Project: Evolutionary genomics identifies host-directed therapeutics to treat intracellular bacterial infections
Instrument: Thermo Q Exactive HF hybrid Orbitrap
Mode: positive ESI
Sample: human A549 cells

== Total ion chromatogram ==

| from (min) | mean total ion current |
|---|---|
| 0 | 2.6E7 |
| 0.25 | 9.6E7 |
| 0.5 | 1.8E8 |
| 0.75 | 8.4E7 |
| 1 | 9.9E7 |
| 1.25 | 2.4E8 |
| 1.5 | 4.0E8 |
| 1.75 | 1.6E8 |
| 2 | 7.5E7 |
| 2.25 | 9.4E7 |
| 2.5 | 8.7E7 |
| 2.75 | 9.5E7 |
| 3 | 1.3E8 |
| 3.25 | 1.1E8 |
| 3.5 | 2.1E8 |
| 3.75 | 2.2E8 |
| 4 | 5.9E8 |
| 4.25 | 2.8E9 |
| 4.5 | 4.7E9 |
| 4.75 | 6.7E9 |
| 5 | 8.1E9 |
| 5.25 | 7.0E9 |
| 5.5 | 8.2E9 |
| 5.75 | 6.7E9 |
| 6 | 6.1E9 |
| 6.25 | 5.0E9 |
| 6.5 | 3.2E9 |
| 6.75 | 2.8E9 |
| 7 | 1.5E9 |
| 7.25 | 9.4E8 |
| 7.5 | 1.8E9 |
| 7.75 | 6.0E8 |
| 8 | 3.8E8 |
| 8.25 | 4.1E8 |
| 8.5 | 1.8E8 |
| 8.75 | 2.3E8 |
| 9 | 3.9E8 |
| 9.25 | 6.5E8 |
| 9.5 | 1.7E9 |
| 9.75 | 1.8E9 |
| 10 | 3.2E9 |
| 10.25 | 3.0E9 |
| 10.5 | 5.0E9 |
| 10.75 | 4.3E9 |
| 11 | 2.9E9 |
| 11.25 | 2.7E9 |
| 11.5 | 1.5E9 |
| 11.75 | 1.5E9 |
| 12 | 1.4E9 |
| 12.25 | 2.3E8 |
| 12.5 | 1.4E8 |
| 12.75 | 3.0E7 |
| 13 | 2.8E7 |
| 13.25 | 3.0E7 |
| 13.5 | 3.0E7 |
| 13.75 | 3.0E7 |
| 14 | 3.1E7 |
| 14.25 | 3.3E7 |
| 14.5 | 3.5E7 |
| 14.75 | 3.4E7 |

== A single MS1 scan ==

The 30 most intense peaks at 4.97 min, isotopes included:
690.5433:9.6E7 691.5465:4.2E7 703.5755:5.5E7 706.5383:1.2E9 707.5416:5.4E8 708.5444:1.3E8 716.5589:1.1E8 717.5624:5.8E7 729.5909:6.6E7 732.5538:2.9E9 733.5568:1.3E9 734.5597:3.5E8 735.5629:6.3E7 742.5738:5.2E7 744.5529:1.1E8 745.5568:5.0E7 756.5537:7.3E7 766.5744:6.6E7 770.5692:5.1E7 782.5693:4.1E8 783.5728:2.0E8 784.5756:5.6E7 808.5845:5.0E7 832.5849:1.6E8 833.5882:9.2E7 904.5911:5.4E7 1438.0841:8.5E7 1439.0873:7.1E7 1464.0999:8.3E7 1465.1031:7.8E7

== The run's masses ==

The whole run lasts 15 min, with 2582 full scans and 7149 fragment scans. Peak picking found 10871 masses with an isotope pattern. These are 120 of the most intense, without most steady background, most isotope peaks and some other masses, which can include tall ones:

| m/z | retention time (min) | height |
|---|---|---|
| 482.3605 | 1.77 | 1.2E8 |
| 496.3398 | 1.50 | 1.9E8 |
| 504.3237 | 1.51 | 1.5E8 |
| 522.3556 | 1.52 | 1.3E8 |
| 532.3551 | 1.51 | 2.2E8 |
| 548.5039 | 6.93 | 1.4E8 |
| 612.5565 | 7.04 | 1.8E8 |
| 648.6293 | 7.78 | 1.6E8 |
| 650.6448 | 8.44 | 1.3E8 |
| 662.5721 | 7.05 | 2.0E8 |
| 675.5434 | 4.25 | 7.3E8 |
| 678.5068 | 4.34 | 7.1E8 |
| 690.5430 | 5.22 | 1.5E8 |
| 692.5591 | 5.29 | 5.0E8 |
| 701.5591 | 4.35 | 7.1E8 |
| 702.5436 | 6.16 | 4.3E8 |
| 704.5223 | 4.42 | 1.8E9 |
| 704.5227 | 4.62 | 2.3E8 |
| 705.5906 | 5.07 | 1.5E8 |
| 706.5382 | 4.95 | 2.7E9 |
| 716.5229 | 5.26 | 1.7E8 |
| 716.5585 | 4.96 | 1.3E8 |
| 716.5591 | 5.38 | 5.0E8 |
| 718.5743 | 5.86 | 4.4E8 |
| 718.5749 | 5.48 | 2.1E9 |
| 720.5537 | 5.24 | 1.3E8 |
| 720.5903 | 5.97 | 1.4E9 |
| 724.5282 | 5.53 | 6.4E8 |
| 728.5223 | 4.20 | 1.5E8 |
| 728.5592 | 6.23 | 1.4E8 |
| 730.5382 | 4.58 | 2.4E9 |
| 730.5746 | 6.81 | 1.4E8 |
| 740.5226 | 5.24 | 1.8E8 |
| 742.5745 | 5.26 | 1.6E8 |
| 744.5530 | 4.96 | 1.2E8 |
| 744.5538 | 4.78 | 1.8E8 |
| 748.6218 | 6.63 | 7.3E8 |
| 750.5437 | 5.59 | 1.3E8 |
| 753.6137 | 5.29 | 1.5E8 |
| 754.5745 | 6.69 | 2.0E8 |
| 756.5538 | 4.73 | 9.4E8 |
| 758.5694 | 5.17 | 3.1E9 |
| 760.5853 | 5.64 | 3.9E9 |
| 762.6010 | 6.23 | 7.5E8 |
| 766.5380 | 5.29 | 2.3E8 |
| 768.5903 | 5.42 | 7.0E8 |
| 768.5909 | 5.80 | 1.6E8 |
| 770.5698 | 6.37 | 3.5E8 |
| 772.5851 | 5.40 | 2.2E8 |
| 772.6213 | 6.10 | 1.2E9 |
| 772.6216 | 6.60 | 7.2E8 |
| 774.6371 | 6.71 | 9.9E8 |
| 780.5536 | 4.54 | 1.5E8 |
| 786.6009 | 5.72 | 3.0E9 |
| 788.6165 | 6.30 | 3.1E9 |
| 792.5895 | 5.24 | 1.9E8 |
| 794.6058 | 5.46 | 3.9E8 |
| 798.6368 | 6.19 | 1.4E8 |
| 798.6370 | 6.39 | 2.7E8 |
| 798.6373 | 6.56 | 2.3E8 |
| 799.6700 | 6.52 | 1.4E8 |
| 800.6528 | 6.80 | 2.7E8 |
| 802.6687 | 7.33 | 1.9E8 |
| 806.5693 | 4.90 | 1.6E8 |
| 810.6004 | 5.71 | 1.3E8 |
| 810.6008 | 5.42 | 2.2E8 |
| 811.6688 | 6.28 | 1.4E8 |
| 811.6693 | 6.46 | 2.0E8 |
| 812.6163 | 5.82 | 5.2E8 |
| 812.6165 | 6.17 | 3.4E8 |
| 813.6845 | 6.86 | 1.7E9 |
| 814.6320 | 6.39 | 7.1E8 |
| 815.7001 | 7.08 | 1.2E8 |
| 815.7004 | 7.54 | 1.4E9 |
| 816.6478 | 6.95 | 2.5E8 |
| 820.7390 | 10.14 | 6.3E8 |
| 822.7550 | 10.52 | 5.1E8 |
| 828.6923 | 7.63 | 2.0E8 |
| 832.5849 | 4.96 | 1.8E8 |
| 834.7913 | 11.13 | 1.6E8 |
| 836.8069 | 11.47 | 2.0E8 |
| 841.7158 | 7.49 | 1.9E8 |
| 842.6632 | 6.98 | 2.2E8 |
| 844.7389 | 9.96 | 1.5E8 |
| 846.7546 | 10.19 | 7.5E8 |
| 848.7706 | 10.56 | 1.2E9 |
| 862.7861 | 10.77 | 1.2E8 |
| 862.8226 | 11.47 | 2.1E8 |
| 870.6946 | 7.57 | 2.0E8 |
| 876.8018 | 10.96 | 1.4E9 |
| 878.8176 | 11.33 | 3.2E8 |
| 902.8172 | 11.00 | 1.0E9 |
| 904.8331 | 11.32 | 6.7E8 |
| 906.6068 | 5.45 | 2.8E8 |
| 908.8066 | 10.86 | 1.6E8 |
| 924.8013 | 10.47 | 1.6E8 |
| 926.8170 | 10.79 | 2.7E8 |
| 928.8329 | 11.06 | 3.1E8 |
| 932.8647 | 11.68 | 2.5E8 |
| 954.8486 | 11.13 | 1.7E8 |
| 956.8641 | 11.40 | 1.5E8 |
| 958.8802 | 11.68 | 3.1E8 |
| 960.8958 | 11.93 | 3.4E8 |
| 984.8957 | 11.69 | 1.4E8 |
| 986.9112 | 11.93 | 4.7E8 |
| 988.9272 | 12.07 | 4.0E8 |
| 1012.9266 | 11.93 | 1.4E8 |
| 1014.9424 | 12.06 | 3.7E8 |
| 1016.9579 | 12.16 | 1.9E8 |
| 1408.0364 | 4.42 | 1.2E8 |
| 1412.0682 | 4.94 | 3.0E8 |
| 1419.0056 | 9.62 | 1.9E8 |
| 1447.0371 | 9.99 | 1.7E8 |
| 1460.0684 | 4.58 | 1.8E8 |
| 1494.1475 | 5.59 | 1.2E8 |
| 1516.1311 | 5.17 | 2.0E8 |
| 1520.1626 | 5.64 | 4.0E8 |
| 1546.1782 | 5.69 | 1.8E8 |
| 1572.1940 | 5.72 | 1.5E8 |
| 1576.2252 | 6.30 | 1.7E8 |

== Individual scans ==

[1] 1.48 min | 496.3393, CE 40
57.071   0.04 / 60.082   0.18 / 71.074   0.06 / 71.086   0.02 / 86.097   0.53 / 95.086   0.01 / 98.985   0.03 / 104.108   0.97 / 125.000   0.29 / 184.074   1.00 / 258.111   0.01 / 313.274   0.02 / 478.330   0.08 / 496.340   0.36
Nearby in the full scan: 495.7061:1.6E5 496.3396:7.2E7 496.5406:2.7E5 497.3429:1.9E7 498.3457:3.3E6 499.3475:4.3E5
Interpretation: Lipid: LPC 16:0 (C24H50NO7P, [M+H]+).
Annotated peaks: 60.082 = C3H10N+ | 86.097 = C5H12N+ | 104.108 = C5H14NO+ | 125.000 = C2H6O4P+ | 184.074 = C5H15NO4P+ | 496.340 = C24H51NO7P+ precursor

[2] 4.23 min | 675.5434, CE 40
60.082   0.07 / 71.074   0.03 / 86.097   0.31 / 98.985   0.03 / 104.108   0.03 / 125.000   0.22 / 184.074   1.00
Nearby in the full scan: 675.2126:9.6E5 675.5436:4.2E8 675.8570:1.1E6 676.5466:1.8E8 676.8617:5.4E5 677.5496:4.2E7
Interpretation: Lipid: SM 32:1;O2 (C37H75N2O6P, [M+H]+).
Annotated peaks: 60.082 = C3H10N+ | 86.097 = C5H12N+ | 125.000 = C2H6O4P+ | 184.074 = C5H15NO4P+

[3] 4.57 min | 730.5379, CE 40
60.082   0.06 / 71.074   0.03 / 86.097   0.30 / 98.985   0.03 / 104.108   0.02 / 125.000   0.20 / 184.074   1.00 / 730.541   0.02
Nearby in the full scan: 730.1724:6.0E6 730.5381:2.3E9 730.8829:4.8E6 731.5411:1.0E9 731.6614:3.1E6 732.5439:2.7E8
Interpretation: Level 3: PC 32:2 | C40H76NO8P | [M+H]+.
Annotated peaks: 60.082 = C3H10N+ | 86.097 = C5H12N+ | 125.000 = C2H6O4P+ | 184.074 = C5H15NO4P+ | 730.541 = C40H77NO8P+ precursor

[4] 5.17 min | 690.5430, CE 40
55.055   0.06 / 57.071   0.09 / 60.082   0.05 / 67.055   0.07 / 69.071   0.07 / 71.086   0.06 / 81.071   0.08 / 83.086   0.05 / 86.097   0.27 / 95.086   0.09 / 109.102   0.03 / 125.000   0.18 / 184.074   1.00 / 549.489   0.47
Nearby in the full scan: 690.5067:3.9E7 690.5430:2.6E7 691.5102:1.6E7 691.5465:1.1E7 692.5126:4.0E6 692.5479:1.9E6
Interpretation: [M+H]+ of PC O-30:1, C38H76NO7P.
Annotated peaks: 55.055 = C4H7+ | 57.071 = C4H9+ | 60.082 = C3H10N+ | 67.055 = C5H7+ | 69.071 = C5H9+ | 71.086 = C5H11+ | 81.071 = C6H9+ | 83.086 = C6H11+ | 86.097 = C5H12N+ | 95.086 = C7H11+ | 125.000 = C2H6O4P+ | 184.074 = C5H15NO4P+

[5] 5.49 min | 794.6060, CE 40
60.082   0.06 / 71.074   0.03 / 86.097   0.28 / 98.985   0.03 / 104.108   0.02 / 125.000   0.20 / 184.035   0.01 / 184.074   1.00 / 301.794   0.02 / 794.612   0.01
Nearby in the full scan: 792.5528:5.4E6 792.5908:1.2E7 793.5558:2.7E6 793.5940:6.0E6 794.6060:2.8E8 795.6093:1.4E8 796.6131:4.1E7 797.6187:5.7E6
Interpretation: [M+H]+ of PC O-38:5, C46H84NO7P (rule-based lipid annotation). Sum composition; the individual chains are not resolved.
Annotated peaks: 60.082 = C3H10N+ | 86.097 = C5H12N+ | 125.000 = C2H6O4P+ | 184.074 = C5H15NO4P+ | 794.612 = C46H85NO7P+ precursor

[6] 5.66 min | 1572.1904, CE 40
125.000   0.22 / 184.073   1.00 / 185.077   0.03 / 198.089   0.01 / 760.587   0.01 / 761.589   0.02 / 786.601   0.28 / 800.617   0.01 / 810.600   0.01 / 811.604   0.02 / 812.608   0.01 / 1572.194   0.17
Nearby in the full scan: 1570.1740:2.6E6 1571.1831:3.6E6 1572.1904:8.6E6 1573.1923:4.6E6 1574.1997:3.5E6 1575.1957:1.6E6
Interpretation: [2M+H]+ of PC 36:2, C44H84NO8P. Another ion of the same compound would help confirm this.
Annotated peaks: 125.000 = C2H6O4P+ | 1572.194 = C88H169N2O16P2+ precursor

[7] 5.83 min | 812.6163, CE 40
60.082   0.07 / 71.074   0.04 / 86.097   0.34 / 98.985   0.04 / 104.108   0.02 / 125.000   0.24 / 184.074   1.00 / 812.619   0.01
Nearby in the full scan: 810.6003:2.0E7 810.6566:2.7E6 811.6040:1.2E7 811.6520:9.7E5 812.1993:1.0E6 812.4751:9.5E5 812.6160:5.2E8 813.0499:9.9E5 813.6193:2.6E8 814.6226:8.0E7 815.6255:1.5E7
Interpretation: phosphatidylcholine; PC 38:3; C46H86NO8P; [M+H]+.
Annotated peaks: 60.082 = C3H10N+ | 86.097 = C5H12N+ | 125.000 = C2H6O4P+ | 184.074 = C5H15NO4P+ | 812.619 = C46H87NO8P+ precursor

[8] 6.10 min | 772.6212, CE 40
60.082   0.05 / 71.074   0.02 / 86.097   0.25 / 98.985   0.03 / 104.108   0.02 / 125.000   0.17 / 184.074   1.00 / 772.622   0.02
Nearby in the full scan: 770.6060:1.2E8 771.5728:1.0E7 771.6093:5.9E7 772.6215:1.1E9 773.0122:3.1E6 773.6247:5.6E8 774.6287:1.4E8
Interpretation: ether phosphatidylcholine; PC O-36:2; C44H86NO7P; [M+H]+.
Annotated peaks: 60.082 = C3H10N+ | 86.097 = C5H12N+ | 125.000 = C2H6O4P+ | 184.074 = C5H15NO4P+ | 772.622 = C44H87NO7P+ precursor

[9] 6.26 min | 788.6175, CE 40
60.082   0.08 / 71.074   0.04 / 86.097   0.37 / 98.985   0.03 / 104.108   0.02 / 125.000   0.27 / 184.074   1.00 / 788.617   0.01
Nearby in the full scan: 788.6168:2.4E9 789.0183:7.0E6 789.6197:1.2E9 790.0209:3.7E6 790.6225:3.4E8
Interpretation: Fragments are those of a phosphatidylcholine. Mass fits PC 36:1, C44H86NO8P, as [M+H]+. Only the total of carbons and double bonds is known.
Annotated peaks: 60.082 = C3H10N+ | 86.097 = C5H12N+ | 125.000 = C2H6O4P+ | 184.074 = C5H15NO4P+ | 788.617 = C44H87NO8P+ precursor

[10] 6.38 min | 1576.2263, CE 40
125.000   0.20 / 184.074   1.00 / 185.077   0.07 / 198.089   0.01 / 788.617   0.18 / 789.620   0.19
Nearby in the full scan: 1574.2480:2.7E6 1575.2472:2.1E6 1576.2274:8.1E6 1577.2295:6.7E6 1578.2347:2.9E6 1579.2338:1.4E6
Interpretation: Appears at about the same time as scan 9, and the two masses fit one molecule, C44H86NO8P, as [M+H]+ there and [2M+H]+ here. [2M+H]+ of PC 36:1, C44H86NO8P. Another ion of the same compound would help confirm this.
Annotated peaks: 125.000 = C2H6O4P+

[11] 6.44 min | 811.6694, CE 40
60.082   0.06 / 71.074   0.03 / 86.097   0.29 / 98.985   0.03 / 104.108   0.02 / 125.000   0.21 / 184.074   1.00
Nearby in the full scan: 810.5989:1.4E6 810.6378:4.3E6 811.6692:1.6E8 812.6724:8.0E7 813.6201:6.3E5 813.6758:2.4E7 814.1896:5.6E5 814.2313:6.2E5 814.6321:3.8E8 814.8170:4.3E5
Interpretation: SM 42:3;O2, C47H91N2O6P, [M+H]+; sphingomyelin by its class-specific fragments.
Annotated peaks: 60.082 = C3H10N+ | 86.097 = C5H12N+ | 125.000 = C2H6O4P+ | 184.074 = C5H15NO4P+

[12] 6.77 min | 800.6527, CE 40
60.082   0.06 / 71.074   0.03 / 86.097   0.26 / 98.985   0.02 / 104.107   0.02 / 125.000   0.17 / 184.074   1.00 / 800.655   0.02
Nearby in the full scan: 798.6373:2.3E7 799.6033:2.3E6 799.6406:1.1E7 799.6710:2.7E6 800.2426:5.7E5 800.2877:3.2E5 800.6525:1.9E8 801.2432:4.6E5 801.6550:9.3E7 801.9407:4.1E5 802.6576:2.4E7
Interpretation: ether phosphatidylcholine; PC O-38:2; C46H90NO7P; [M+H]+.
Annotated peaks: 60.082 = C3H10N+ | 86.097 = C5H12N+ | 125.000 = C2H6O4P+ | 184.074 = C5H15NO4P+ | 800.655 = C46H91NO7P+ precursor

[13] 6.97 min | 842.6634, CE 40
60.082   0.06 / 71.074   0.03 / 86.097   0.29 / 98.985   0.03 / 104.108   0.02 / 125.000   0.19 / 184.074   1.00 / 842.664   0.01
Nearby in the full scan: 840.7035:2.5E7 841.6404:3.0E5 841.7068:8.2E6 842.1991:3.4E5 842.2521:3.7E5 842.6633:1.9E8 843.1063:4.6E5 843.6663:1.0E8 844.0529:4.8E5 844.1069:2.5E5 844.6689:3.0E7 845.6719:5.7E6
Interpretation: Level 3: PC 40:2 | C48H92NO8P | [M+H]+.
Annotated peaks: 60.082 = C3H10N+ | 86.097 = C5H12N+ | 125.000 = C2H6O4P+ | 184.074 = C5H15NO4P+ | 842.664 = C48H93NO8P+ precursor

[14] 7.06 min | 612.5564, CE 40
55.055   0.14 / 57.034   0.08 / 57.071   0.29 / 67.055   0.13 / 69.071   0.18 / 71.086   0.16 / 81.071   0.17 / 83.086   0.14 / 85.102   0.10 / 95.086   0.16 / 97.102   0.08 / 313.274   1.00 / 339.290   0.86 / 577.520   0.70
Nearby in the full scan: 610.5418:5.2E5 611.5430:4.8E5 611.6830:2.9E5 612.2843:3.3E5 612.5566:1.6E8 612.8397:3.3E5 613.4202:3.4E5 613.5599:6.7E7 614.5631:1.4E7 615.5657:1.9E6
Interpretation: [M+NH4]+ of DG 16:0_18:1, C37H70O5 (rule-based lipid annotation).
Annotated peaks: 55.055 = C4H7+ | 57.034 = C3H5O+ | 57.071 = C4H9+ | 67.055 = C5H7+ | 69.071 = C5H9+ | 71.086 = C5H11+ | 81.071 = C6H9+ | 83.086 = C6H11+ | 85.102 = C6H13+ | 95.086 = C7H11+ | 97.102 = C7H13+

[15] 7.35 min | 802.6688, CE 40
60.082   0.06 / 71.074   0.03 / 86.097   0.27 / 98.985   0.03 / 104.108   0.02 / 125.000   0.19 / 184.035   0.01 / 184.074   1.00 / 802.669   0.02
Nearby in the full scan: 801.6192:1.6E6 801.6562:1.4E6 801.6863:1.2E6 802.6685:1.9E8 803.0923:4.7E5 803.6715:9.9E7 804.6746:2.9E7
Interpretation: ether phosphatidylcholine; PC O-38:1; C46H92NO7P; [M+H]+.
Annotated peaks: 60.082 = C3H10N+ | 86.097 = C5H12N+ | 125.000 = C2H6O4P+ | 184.074 = C5H15NO4P+ | 802.669 = C46H93NO7P+ precursor

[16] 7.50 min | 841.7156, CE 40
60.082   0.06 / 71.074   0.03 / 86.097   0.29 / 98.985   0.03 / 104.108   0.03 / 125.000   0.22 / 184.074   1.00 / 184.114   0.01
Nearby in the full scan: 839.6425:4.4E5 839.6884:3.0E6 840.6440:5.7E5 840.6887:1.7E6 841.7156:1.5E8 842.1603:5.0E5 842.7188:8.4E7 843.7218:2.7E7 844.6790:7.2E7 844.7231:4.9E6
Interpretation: Lipid: SM 44:2;O2 (C49H97N2O6P, [M+H]+).
Annotated peaks: 60.082 = C3H10N+ | 86.097 = C5H12N+ | 125.000 = C2H6O4P+ | 184.074 = C5H15NO4P+

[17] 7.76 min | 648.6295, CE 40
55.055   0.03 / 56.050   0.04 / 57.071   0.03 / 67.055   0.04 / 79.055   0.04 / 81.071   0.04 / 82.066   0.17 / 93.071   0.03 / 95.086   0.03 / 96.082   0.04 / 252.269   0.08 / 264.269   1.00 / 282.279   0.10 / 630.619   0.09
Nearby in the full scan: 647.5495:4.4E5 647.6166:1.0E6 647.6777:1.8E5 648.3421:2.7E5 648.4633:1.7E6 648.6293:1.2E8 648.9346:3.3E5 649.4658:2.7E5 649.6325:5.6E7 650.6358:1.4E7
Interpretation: Lipid: Cer 18:1;O2/24:1 (C42H81NO3, [M+H]+).
Annotated peaks: 67.055 = C5H7+ | 79.055 = C6H7+ | 82.066 = C5H8N+

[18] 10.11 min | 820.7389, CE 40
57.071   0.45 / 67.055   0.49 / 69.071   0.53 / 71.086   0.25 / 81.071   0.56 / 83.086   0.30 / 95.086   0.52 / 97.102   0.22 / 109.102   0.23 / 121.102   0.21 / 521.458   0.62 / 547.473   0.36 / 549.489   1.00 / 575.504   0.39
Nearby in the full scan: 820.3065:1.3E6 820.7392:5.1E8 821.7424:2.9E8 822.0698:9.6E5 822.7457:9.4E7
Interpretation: triacylglycerol; TG 48:2; C51H94O6; [M+NH4]+. Only the total of carbons and double bonds is known.
Annotated peaks: 57.071 = C4H9+ | 67.055 = C5H7+ | 69.071 = C5H9+ | 71.086 = C5H11+ | 81.071 = C6H9+ | 83.086 = C6H11+ | 95.086 = C7H11+ | 97.102 = C7H13+ | 109.102 = C8H13+ | 121.102 = C9H13+

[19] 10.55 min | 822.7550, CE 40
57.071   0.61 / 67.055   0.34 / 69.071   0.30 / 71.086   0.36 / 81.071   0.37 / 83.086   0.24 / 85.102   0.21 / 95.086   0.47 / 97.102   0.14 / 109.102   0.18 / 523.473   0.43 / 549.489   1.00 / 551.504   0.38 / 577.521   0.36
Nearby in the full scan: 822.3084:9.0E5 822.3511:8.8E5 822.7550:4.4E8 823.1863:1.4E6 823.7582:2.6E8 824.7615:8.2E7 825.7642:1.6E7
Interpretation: Lipid: TG 48:1 (C51H96O6, [M+NH4]+).
Annotated peaks: 57.071 = C4H9+ | 67.055 = C5H7+ | 69.071 = C5H9+ | 71.086 = C5H11+ | 81.071 = C6H9+ | 83.086 = C6H11+ | 85.102 = C6H13+ | 95.086 = C7H11+ | 97.102 = C7H13+ | 109.102 = C8H13+

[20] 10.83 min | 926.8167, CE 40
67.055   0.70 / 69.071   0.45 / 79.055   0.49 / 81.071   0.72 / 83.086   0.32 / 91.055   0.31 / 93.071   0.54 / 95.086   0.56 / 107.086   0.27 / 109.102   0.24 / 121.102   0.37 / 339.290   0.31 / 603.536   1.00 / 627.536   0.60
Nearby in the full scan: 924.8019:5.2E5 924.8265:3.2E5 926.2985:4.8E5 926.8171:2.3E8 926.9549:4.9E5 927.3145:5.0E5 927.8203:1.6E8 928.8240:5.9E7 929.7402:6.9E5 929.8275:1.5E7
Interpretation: Lipid: TG 56:5 (C59H104O6, [M+NH4]+). Sum composition; the individual chains are not resolved.
Annotated peaks: 67.055 = C5H7+ | 69.071 = C5H9+ | 79.055 = C6H7+ | 81.071 = C6H9+ | 83.086 = C6H11+ | 91.055 = C7H7+ | 93.071 = C7H9+ | 95.086 = C7H11+ | 107.086 = C8H11+ | 109.102 = C8H13+ | 121.102 = C9H13+

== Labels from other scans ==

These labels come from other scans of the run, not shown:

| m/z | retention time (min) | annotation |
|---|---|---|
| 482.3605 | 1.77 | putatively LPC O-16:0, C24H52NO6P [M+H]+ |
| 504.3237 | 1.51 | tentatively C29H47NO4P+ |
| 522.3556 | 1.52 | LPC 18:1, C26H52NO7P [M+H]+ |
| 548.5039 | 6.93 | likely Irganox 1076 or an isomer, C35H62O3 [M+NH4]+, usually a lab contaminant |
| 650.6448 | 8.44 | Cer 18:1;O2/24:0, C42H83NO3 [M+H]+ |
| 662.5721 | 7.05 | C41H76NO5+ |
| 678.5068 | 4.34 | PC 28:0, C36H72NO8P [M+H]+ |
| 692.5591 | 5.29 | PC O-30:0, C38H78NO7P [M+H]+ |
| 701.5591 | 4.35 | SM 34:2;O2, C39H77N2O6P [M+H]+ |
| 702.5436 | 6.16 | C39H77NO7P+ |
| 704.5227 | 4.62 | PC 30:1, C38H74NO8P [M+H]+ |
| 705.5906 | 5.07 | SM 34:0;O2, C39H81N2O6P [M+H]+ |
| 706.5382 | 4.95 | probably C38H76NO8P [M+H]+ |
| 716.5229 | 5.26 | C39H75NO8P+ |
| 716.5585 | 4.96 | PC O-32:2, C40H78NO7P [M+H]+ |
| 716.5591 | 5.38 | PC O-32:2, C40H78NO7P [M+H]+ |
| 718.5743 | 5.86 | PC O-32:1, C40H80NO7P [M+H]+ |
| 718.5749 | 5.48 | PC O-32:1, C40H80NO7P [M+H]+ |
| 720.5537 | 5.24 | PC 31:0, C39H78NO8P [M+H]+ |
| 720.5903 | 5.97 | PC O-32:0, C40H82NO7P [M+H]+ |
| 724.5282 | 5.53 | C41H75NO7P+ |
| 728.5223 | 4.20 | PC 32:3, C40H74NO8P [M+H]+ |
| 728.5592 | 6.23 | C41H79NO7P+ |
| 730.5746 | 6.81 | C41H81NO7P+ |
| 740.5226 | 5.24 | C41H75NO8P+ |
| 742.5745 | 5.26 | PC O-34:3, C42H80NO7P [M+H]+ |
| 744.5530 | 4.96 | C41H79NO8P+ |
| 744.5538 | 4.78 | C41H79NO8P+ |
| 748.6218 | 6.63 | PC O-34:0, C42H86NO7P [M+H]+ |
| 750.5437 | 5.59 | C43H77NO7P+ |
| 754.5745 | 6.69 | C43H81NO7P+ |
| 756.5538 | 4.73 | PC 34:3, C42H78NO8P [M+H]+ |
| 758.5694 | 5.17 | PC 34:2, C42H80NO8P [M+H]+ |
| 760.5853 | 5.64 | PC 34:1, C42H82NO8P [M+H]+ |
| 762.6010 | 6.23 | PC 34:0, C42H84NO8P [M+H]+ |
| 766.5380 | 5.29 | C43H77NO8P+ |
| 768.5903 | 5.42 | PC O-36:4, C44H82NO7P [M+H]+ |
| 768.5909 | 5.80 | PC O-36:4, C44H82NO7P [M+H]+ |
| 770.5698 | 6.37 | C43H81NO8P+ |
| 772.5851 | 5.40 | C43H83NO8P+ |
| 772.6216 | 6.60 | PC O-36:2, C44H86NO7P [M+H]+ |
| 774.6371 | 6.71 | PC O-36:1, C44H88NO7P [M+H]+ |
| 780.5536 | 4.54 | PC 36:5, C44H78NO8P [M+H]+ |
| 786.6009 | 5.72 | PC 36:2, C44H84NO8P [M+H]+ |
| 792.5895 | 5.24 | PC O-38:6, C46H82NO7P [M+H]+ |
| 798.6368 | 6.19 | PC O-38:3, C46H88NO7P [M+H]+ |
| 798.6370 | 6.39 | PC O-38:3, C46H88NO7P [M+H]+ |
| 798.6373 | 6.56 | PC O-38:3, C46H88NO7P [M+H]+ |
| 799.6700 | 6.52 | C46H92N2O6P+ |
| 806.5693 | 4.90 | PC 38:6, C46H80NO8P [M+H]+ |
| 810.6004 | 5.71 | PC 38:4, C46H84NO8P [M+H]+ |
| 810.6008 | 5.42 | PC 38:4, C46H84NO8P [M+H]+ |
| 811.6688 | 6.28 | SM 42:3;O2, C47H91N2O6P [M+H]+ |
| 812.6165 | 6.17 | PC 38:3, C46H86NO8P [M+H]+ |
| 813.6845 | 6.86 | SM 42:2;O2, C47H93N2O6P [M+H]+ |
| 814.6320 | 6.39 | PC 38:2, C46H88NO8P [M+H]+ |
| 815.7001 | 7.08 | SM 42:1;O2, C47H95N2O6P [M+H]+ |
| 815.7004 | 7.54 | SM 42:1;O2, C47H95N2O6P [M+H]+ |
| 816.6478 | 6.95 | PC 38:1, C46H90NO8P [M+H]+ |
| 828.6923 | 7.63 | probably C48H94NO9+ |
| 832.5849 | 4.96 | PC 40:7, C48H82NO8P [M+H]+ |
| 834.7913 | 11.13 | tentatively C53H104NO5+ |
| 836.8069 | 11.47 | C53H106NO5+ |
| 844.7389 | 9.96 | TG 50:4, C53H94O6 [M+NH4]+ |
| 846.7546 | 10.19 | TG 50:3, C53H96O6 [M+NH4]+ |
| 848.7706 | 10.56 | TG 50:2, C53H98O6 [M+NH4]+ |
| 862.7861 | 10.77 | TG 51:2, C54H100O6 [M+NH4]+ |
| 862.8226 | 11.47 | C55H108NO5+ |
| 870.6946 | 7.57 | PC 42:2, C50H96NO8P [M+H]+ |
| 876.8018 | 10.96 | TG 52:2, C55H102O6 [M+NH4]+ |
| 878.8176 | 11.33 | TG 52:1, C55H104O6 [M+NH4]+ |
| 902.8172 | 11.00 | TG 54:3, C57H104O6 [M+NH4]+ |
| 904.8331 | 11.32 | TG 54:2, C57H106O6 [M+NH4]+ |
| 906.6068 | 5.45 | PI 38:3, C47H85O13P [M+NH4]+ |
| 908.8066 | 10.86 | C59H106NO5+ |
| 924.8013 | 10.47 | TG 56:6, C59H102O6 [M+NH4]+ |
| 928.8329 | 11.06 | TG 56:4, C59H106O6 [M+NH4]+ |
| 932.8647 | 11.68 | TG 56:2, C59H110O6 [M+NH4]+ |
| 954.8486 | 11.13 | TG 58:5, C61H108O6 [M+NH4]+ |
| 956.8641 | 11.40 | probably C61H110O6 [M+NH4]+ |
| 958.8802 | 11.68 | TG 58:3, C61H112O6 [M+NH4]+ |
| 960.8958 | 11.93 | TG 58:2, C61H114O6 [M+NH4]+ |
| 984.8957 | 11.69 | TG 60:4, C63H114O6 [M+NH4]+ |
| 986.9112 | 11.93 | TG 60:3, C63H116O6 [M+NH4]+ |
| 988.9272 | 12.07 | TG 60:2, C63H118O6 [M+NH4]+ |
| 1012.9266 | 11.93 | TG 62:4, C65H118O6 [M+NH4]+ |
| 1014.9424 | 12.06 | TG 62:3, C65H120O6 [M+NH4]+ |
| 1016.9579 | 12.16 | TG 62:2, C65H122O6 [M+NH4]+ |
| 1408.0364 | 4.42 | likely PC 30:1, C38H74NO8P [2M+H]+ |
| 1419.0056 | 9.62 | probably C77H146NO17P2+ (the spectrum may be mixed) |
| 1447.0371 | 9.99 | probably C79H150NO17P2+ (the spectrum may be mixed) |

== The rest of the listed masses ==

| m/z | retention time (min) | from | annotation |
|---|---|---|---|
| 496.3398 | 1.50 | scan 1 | LPC 16:0, C24H50NO7P [M+H]+ |
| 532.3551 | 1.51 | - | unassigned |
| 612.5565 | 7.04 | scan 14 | DG 16:0_18:1, C37H70O5 [M+NH4]+ |
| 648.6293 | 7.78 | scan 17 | Cer 18:1;O2/24:1, C42H81NO3 [M+H]+ |
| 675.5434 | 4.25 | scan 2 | SM 32:1;O2, C37H75N2O6P [M+H]+ |
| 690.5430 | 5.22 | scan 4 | PC O-30:1, C38H76NO7P [M+H]+ |
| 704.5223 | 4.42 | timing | probably [M+H]+ of the molecule that gives 1408.0364 (likely PC 30:1) |
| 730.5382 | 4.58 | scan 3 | PC 32:2, C40H76NO8P [M+H]+ |
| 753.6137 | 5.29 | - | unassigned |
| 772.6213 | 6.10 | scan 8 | PC O-36:2, C44H86NO7P [M+H]+ |
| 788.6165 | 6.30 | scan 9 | PC 36:1, C44H86NO8P [M+H]+ |
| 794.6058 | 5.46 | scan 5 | PC O-38:5, C46H84NO7P [M+H]+ |
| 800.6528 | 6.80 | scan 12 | PC O-38:2, C46H90NO7P [M+H]+ |
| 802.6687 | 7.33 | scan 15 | PC O-38:1, C46H92NO7P [M+H]+ |
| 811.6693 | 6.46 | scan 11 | SM 42:3;O2, C47H91N2O6P [M+H]+ |
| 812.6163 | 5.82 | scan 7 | PC 38:3, C46H86NO8P [M+H]+ |
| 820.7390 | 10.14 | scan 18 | TG 48:2, C51H94O6 [M+NH4]+ |
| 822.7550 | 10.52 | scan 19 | TG 48:1, C51H96O6 [M+NH4]+ |
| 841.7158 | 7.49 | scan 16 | SM 44:2;O2, C49H97N2O6P [M+H]+ |
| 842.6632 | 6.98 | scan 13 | PC 40:2, C48H92NO8P [M+H]+ |
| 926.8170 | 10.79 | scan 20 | TG 56:5, C59H104O6 [M+NH4]+ |
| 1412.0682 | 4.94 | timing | probably [2M+H]+ of the molecule that gives 706.5382 (C38H76NO8P) |
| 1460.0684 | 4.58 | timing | probably [2M+H]+ of the molecule that gives 730.5382 (PC 32:2) |
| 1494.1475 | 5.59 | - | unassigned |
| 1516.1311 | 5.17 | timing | probably [2M+H]+ of the molecule that gives 758.5694 (PC 34:2) |
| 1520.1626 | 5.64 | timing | probably [2M+H]+ of the molecule that gives 760.5853 (PC 34:1) |
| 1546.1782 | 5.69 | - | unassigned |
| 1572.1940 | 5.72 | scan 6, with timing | probably [2M+H]+ of the molecule that gives 786.6009 (PC 36:2) |
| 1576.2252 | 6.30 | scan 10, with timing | probably [2M+H]+ of the molecule that gives 788.6165 (PC 36:1) |

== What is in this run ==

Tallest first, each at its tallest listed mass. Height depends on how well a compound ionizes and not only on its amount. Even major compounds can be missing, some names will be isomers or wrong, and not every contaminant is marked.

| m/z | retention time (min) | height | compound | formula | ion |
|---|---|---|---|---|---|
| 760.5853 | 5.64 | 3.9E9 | PC 34:1 | C42H82NO8P | [M+H]+ |
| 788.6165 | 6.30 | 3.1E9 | PC 36:1 | C44H86NO8P | [M+H]+ |
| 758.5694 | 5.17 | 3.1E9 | PC 34:2 | C42H80NO8P | [M+H]+ |
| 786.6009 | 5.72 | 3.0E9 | PC 36:2 | C44H84NO8P | [M+H]+ |
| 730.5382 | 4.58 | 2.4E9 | PC 32:2 | C40H76NO8P | [M+H]+ |
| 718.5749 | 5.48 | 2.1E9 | PC O-32:1 | C40H80NO7P | [M+H]+ |
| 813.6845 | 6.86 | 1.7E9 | SM 42:2;O2 | C47H93N2O6P | [M+H]+ |
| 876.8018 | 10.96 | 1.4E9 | TG 52:2 | C55H102O6 | [M+NH4]+ |
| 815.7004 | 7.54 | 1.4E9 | SM 42:1;O2 | C47H95N2O6P | [M+H]+ |
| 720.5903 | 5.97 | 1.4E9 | PC O-32:0 | C40H82NO7P | [M+H]+ |
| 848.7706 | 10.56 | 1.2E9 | TG 50:2 | C53H98O6 | [M+NH4]+ |
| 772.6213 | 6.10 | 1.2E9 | PC O-36:2 | C44H86NO7P | [M+H]+ |
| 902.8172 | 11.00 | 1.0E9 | TG 54:3 | C57H104O6 | [M+NH4]+ |
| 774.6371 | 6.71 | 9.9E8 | PC O-36:1 | C44H88NO7P | [M+H]+ |
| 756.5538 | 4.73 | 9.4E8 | PC 34:3 | C42H78NO8P | [M+H]+ |
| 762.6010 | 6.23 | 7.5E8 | PC 34:0 | C42H84NO8P | [M+H]+ |
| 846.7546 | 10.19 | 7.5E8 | TG 50:3 | C53H96O6 | [M+NH4]+ |
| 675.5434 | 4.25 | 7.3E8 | SM 32:1;O2 | C37H75N2O6P | [M+H]+ |
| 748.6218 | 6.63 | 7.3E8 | PC O-34:0 | C42H86NO7P | [M+H]+ |
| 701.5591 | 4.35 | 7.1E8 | SM 34:2;O2 | C39H77N2O6P | [M+H]+ |
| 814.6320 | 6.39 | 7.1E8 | PC 38:2 | C46H88NO8P | [M+H]+ |
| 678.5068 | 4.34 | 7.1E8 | PC 28:0 | C36H72NO8P | [M+H]+ |
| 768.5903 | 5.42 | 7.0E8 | PC O-36:4 | C44H82NO7P | [M+H]+ |
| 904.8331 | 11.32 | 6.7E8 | TG 54:2 | C57H106O6 | [M+NH4]+ |
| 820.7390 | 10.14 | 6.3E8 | TG 48:2 | C51H94O6 | [M+NH4]+ |
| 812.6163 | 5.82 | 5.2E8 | PC 38:3 | C46H86NO8P | [M+H]+ |
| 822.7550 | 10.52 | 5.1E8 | TG 48:1 | C51H96O6 | [M+NH4]+ |
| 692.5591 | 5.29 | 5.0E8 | PC O-30:0 | C38H78NO7P | [M+H]+ |
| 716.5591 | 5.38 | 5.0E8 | PC O-32:2 | C40H78NO7P | [M+H]+ |
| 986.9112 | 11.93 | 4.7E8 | TG 60:3 | C63H116O6 | [M+NH4]+ |
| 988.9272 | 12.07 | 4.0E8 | TG 60:2 | C63H118O6 | [M+NH4]+ |
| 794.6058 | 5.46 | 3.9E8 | PC O-38:5 | C46H84NO7P | [M+H]+ |
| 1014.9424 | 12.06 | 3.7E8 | TG 62:3 | C65H120O6 | [M+NH4]+ |
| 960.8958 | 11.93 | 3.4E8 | TG 58:2 | C61H114O6 | [M+NH4]+ |
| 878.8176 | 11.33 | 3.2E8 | TG 52:1 | C55H104O6 | [M+NH4]+ |
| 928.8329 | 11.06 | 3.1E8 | TG 56:4 | C59H106O6 | [M+NH4]+ |
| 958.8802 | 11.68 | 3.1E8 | TG 58:3 | C61H112O6 | [M+NH4]+ |
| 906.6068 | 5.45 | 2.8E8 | PI 38:3 | C47H85O13P | [M+NH4]+ |
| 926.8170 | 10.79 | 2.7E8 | TG 56:5 | C59H104O6 | [M+NH4]+ |
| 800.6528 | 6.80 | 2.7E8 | PC O-38:2 | C46H90NO7P | [M+H]+ |
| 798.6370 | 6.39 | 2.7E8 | PC O-38:3 | C46H88NO7P | [M+H]+ |
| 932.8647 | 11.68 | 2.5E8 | TG 56:2 | C59H110O6 | [M+NH4]+ |
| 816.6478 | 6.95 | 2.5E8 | PC 38:1 | C46H90NO8P | [M+H]+ |
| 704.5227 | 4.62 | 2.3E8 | PC 30:1 | C38H74NO8P | [M+H]+ |
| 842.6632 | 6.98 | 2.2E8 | PC 40:2 | C48H92NO8P | [M+H]+ |
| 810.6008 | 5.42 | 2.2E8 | PC 38:4 | C46H84NO8P | [M+H]+ |
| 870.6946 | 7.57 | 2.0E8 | PC 42:2 | C50H96NO8P | [M+H]+ |
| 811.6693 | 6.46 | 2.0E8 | SM 42:3;O2 | C47H91N2O6P | [M+H]+ |
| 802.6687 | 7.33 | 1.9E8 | PC O-38:1 | C46H92NO7P | [M+H]+ |
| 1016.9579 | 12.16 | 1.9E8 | TG 62:2 | C65H122O6 | [M+NH4]+ |
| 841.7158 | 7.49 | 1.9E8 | SM 44:2;O2 | C49H97N2O6P | [M+H]+ |
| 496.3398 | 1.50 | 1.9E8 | LPC 16:0 | C24H50NO7P | [M+H]+ |
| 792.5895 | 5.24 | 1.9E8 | PC O-38:6 | C46H82NO7P | [M+H]+ |
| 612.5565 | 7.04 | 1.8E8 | DG 16:0_18:1 | C37H70O5 | [M+NH4]+ |
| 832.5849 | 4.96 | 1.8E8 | PC 40:7 | C48H82NO8P | [M+H]+ |
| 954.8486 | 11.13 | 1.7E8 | TG 58:5 | C61H108O6 | [M+NH4]+ |
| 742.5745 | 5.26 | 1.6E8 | PC O-34:3 | C42H80NO7P | [M+H]+ |
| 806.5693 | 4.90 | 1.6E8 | PC 38:6 | C46H80NO8P | [M+H]+ |
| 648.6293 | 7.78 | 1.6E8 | Cer 18:1;O2/24:1 | C42H81NO3 | [M+H]+ |
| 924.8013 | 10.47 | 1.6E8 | TG 56:6 | C59H102O6 | [M+NH4]+ |
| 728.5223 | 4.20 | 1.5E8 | PC 32:3 | C40H74NO8P | [M+H]+ |
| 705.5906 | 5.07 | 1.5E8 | SM 34:0;O2 | C39H81N2O6P | [M+H]+ |
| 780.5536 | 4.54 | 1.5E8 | PC 36:5 | C44H78NO8P | [M+H]+ |
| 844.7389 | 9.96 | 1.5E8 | TG 50:4 | C53H94O6 | [M+NH4]+ |
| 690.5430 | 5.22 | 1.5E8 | PC O-30:1 | C38H76NO7P | [M+H]+ |
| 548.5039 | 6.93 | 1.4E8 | likely Irganox 1076 or an isomer, usually a lab contaminant | C35H62O3 | [M+NH4]+ |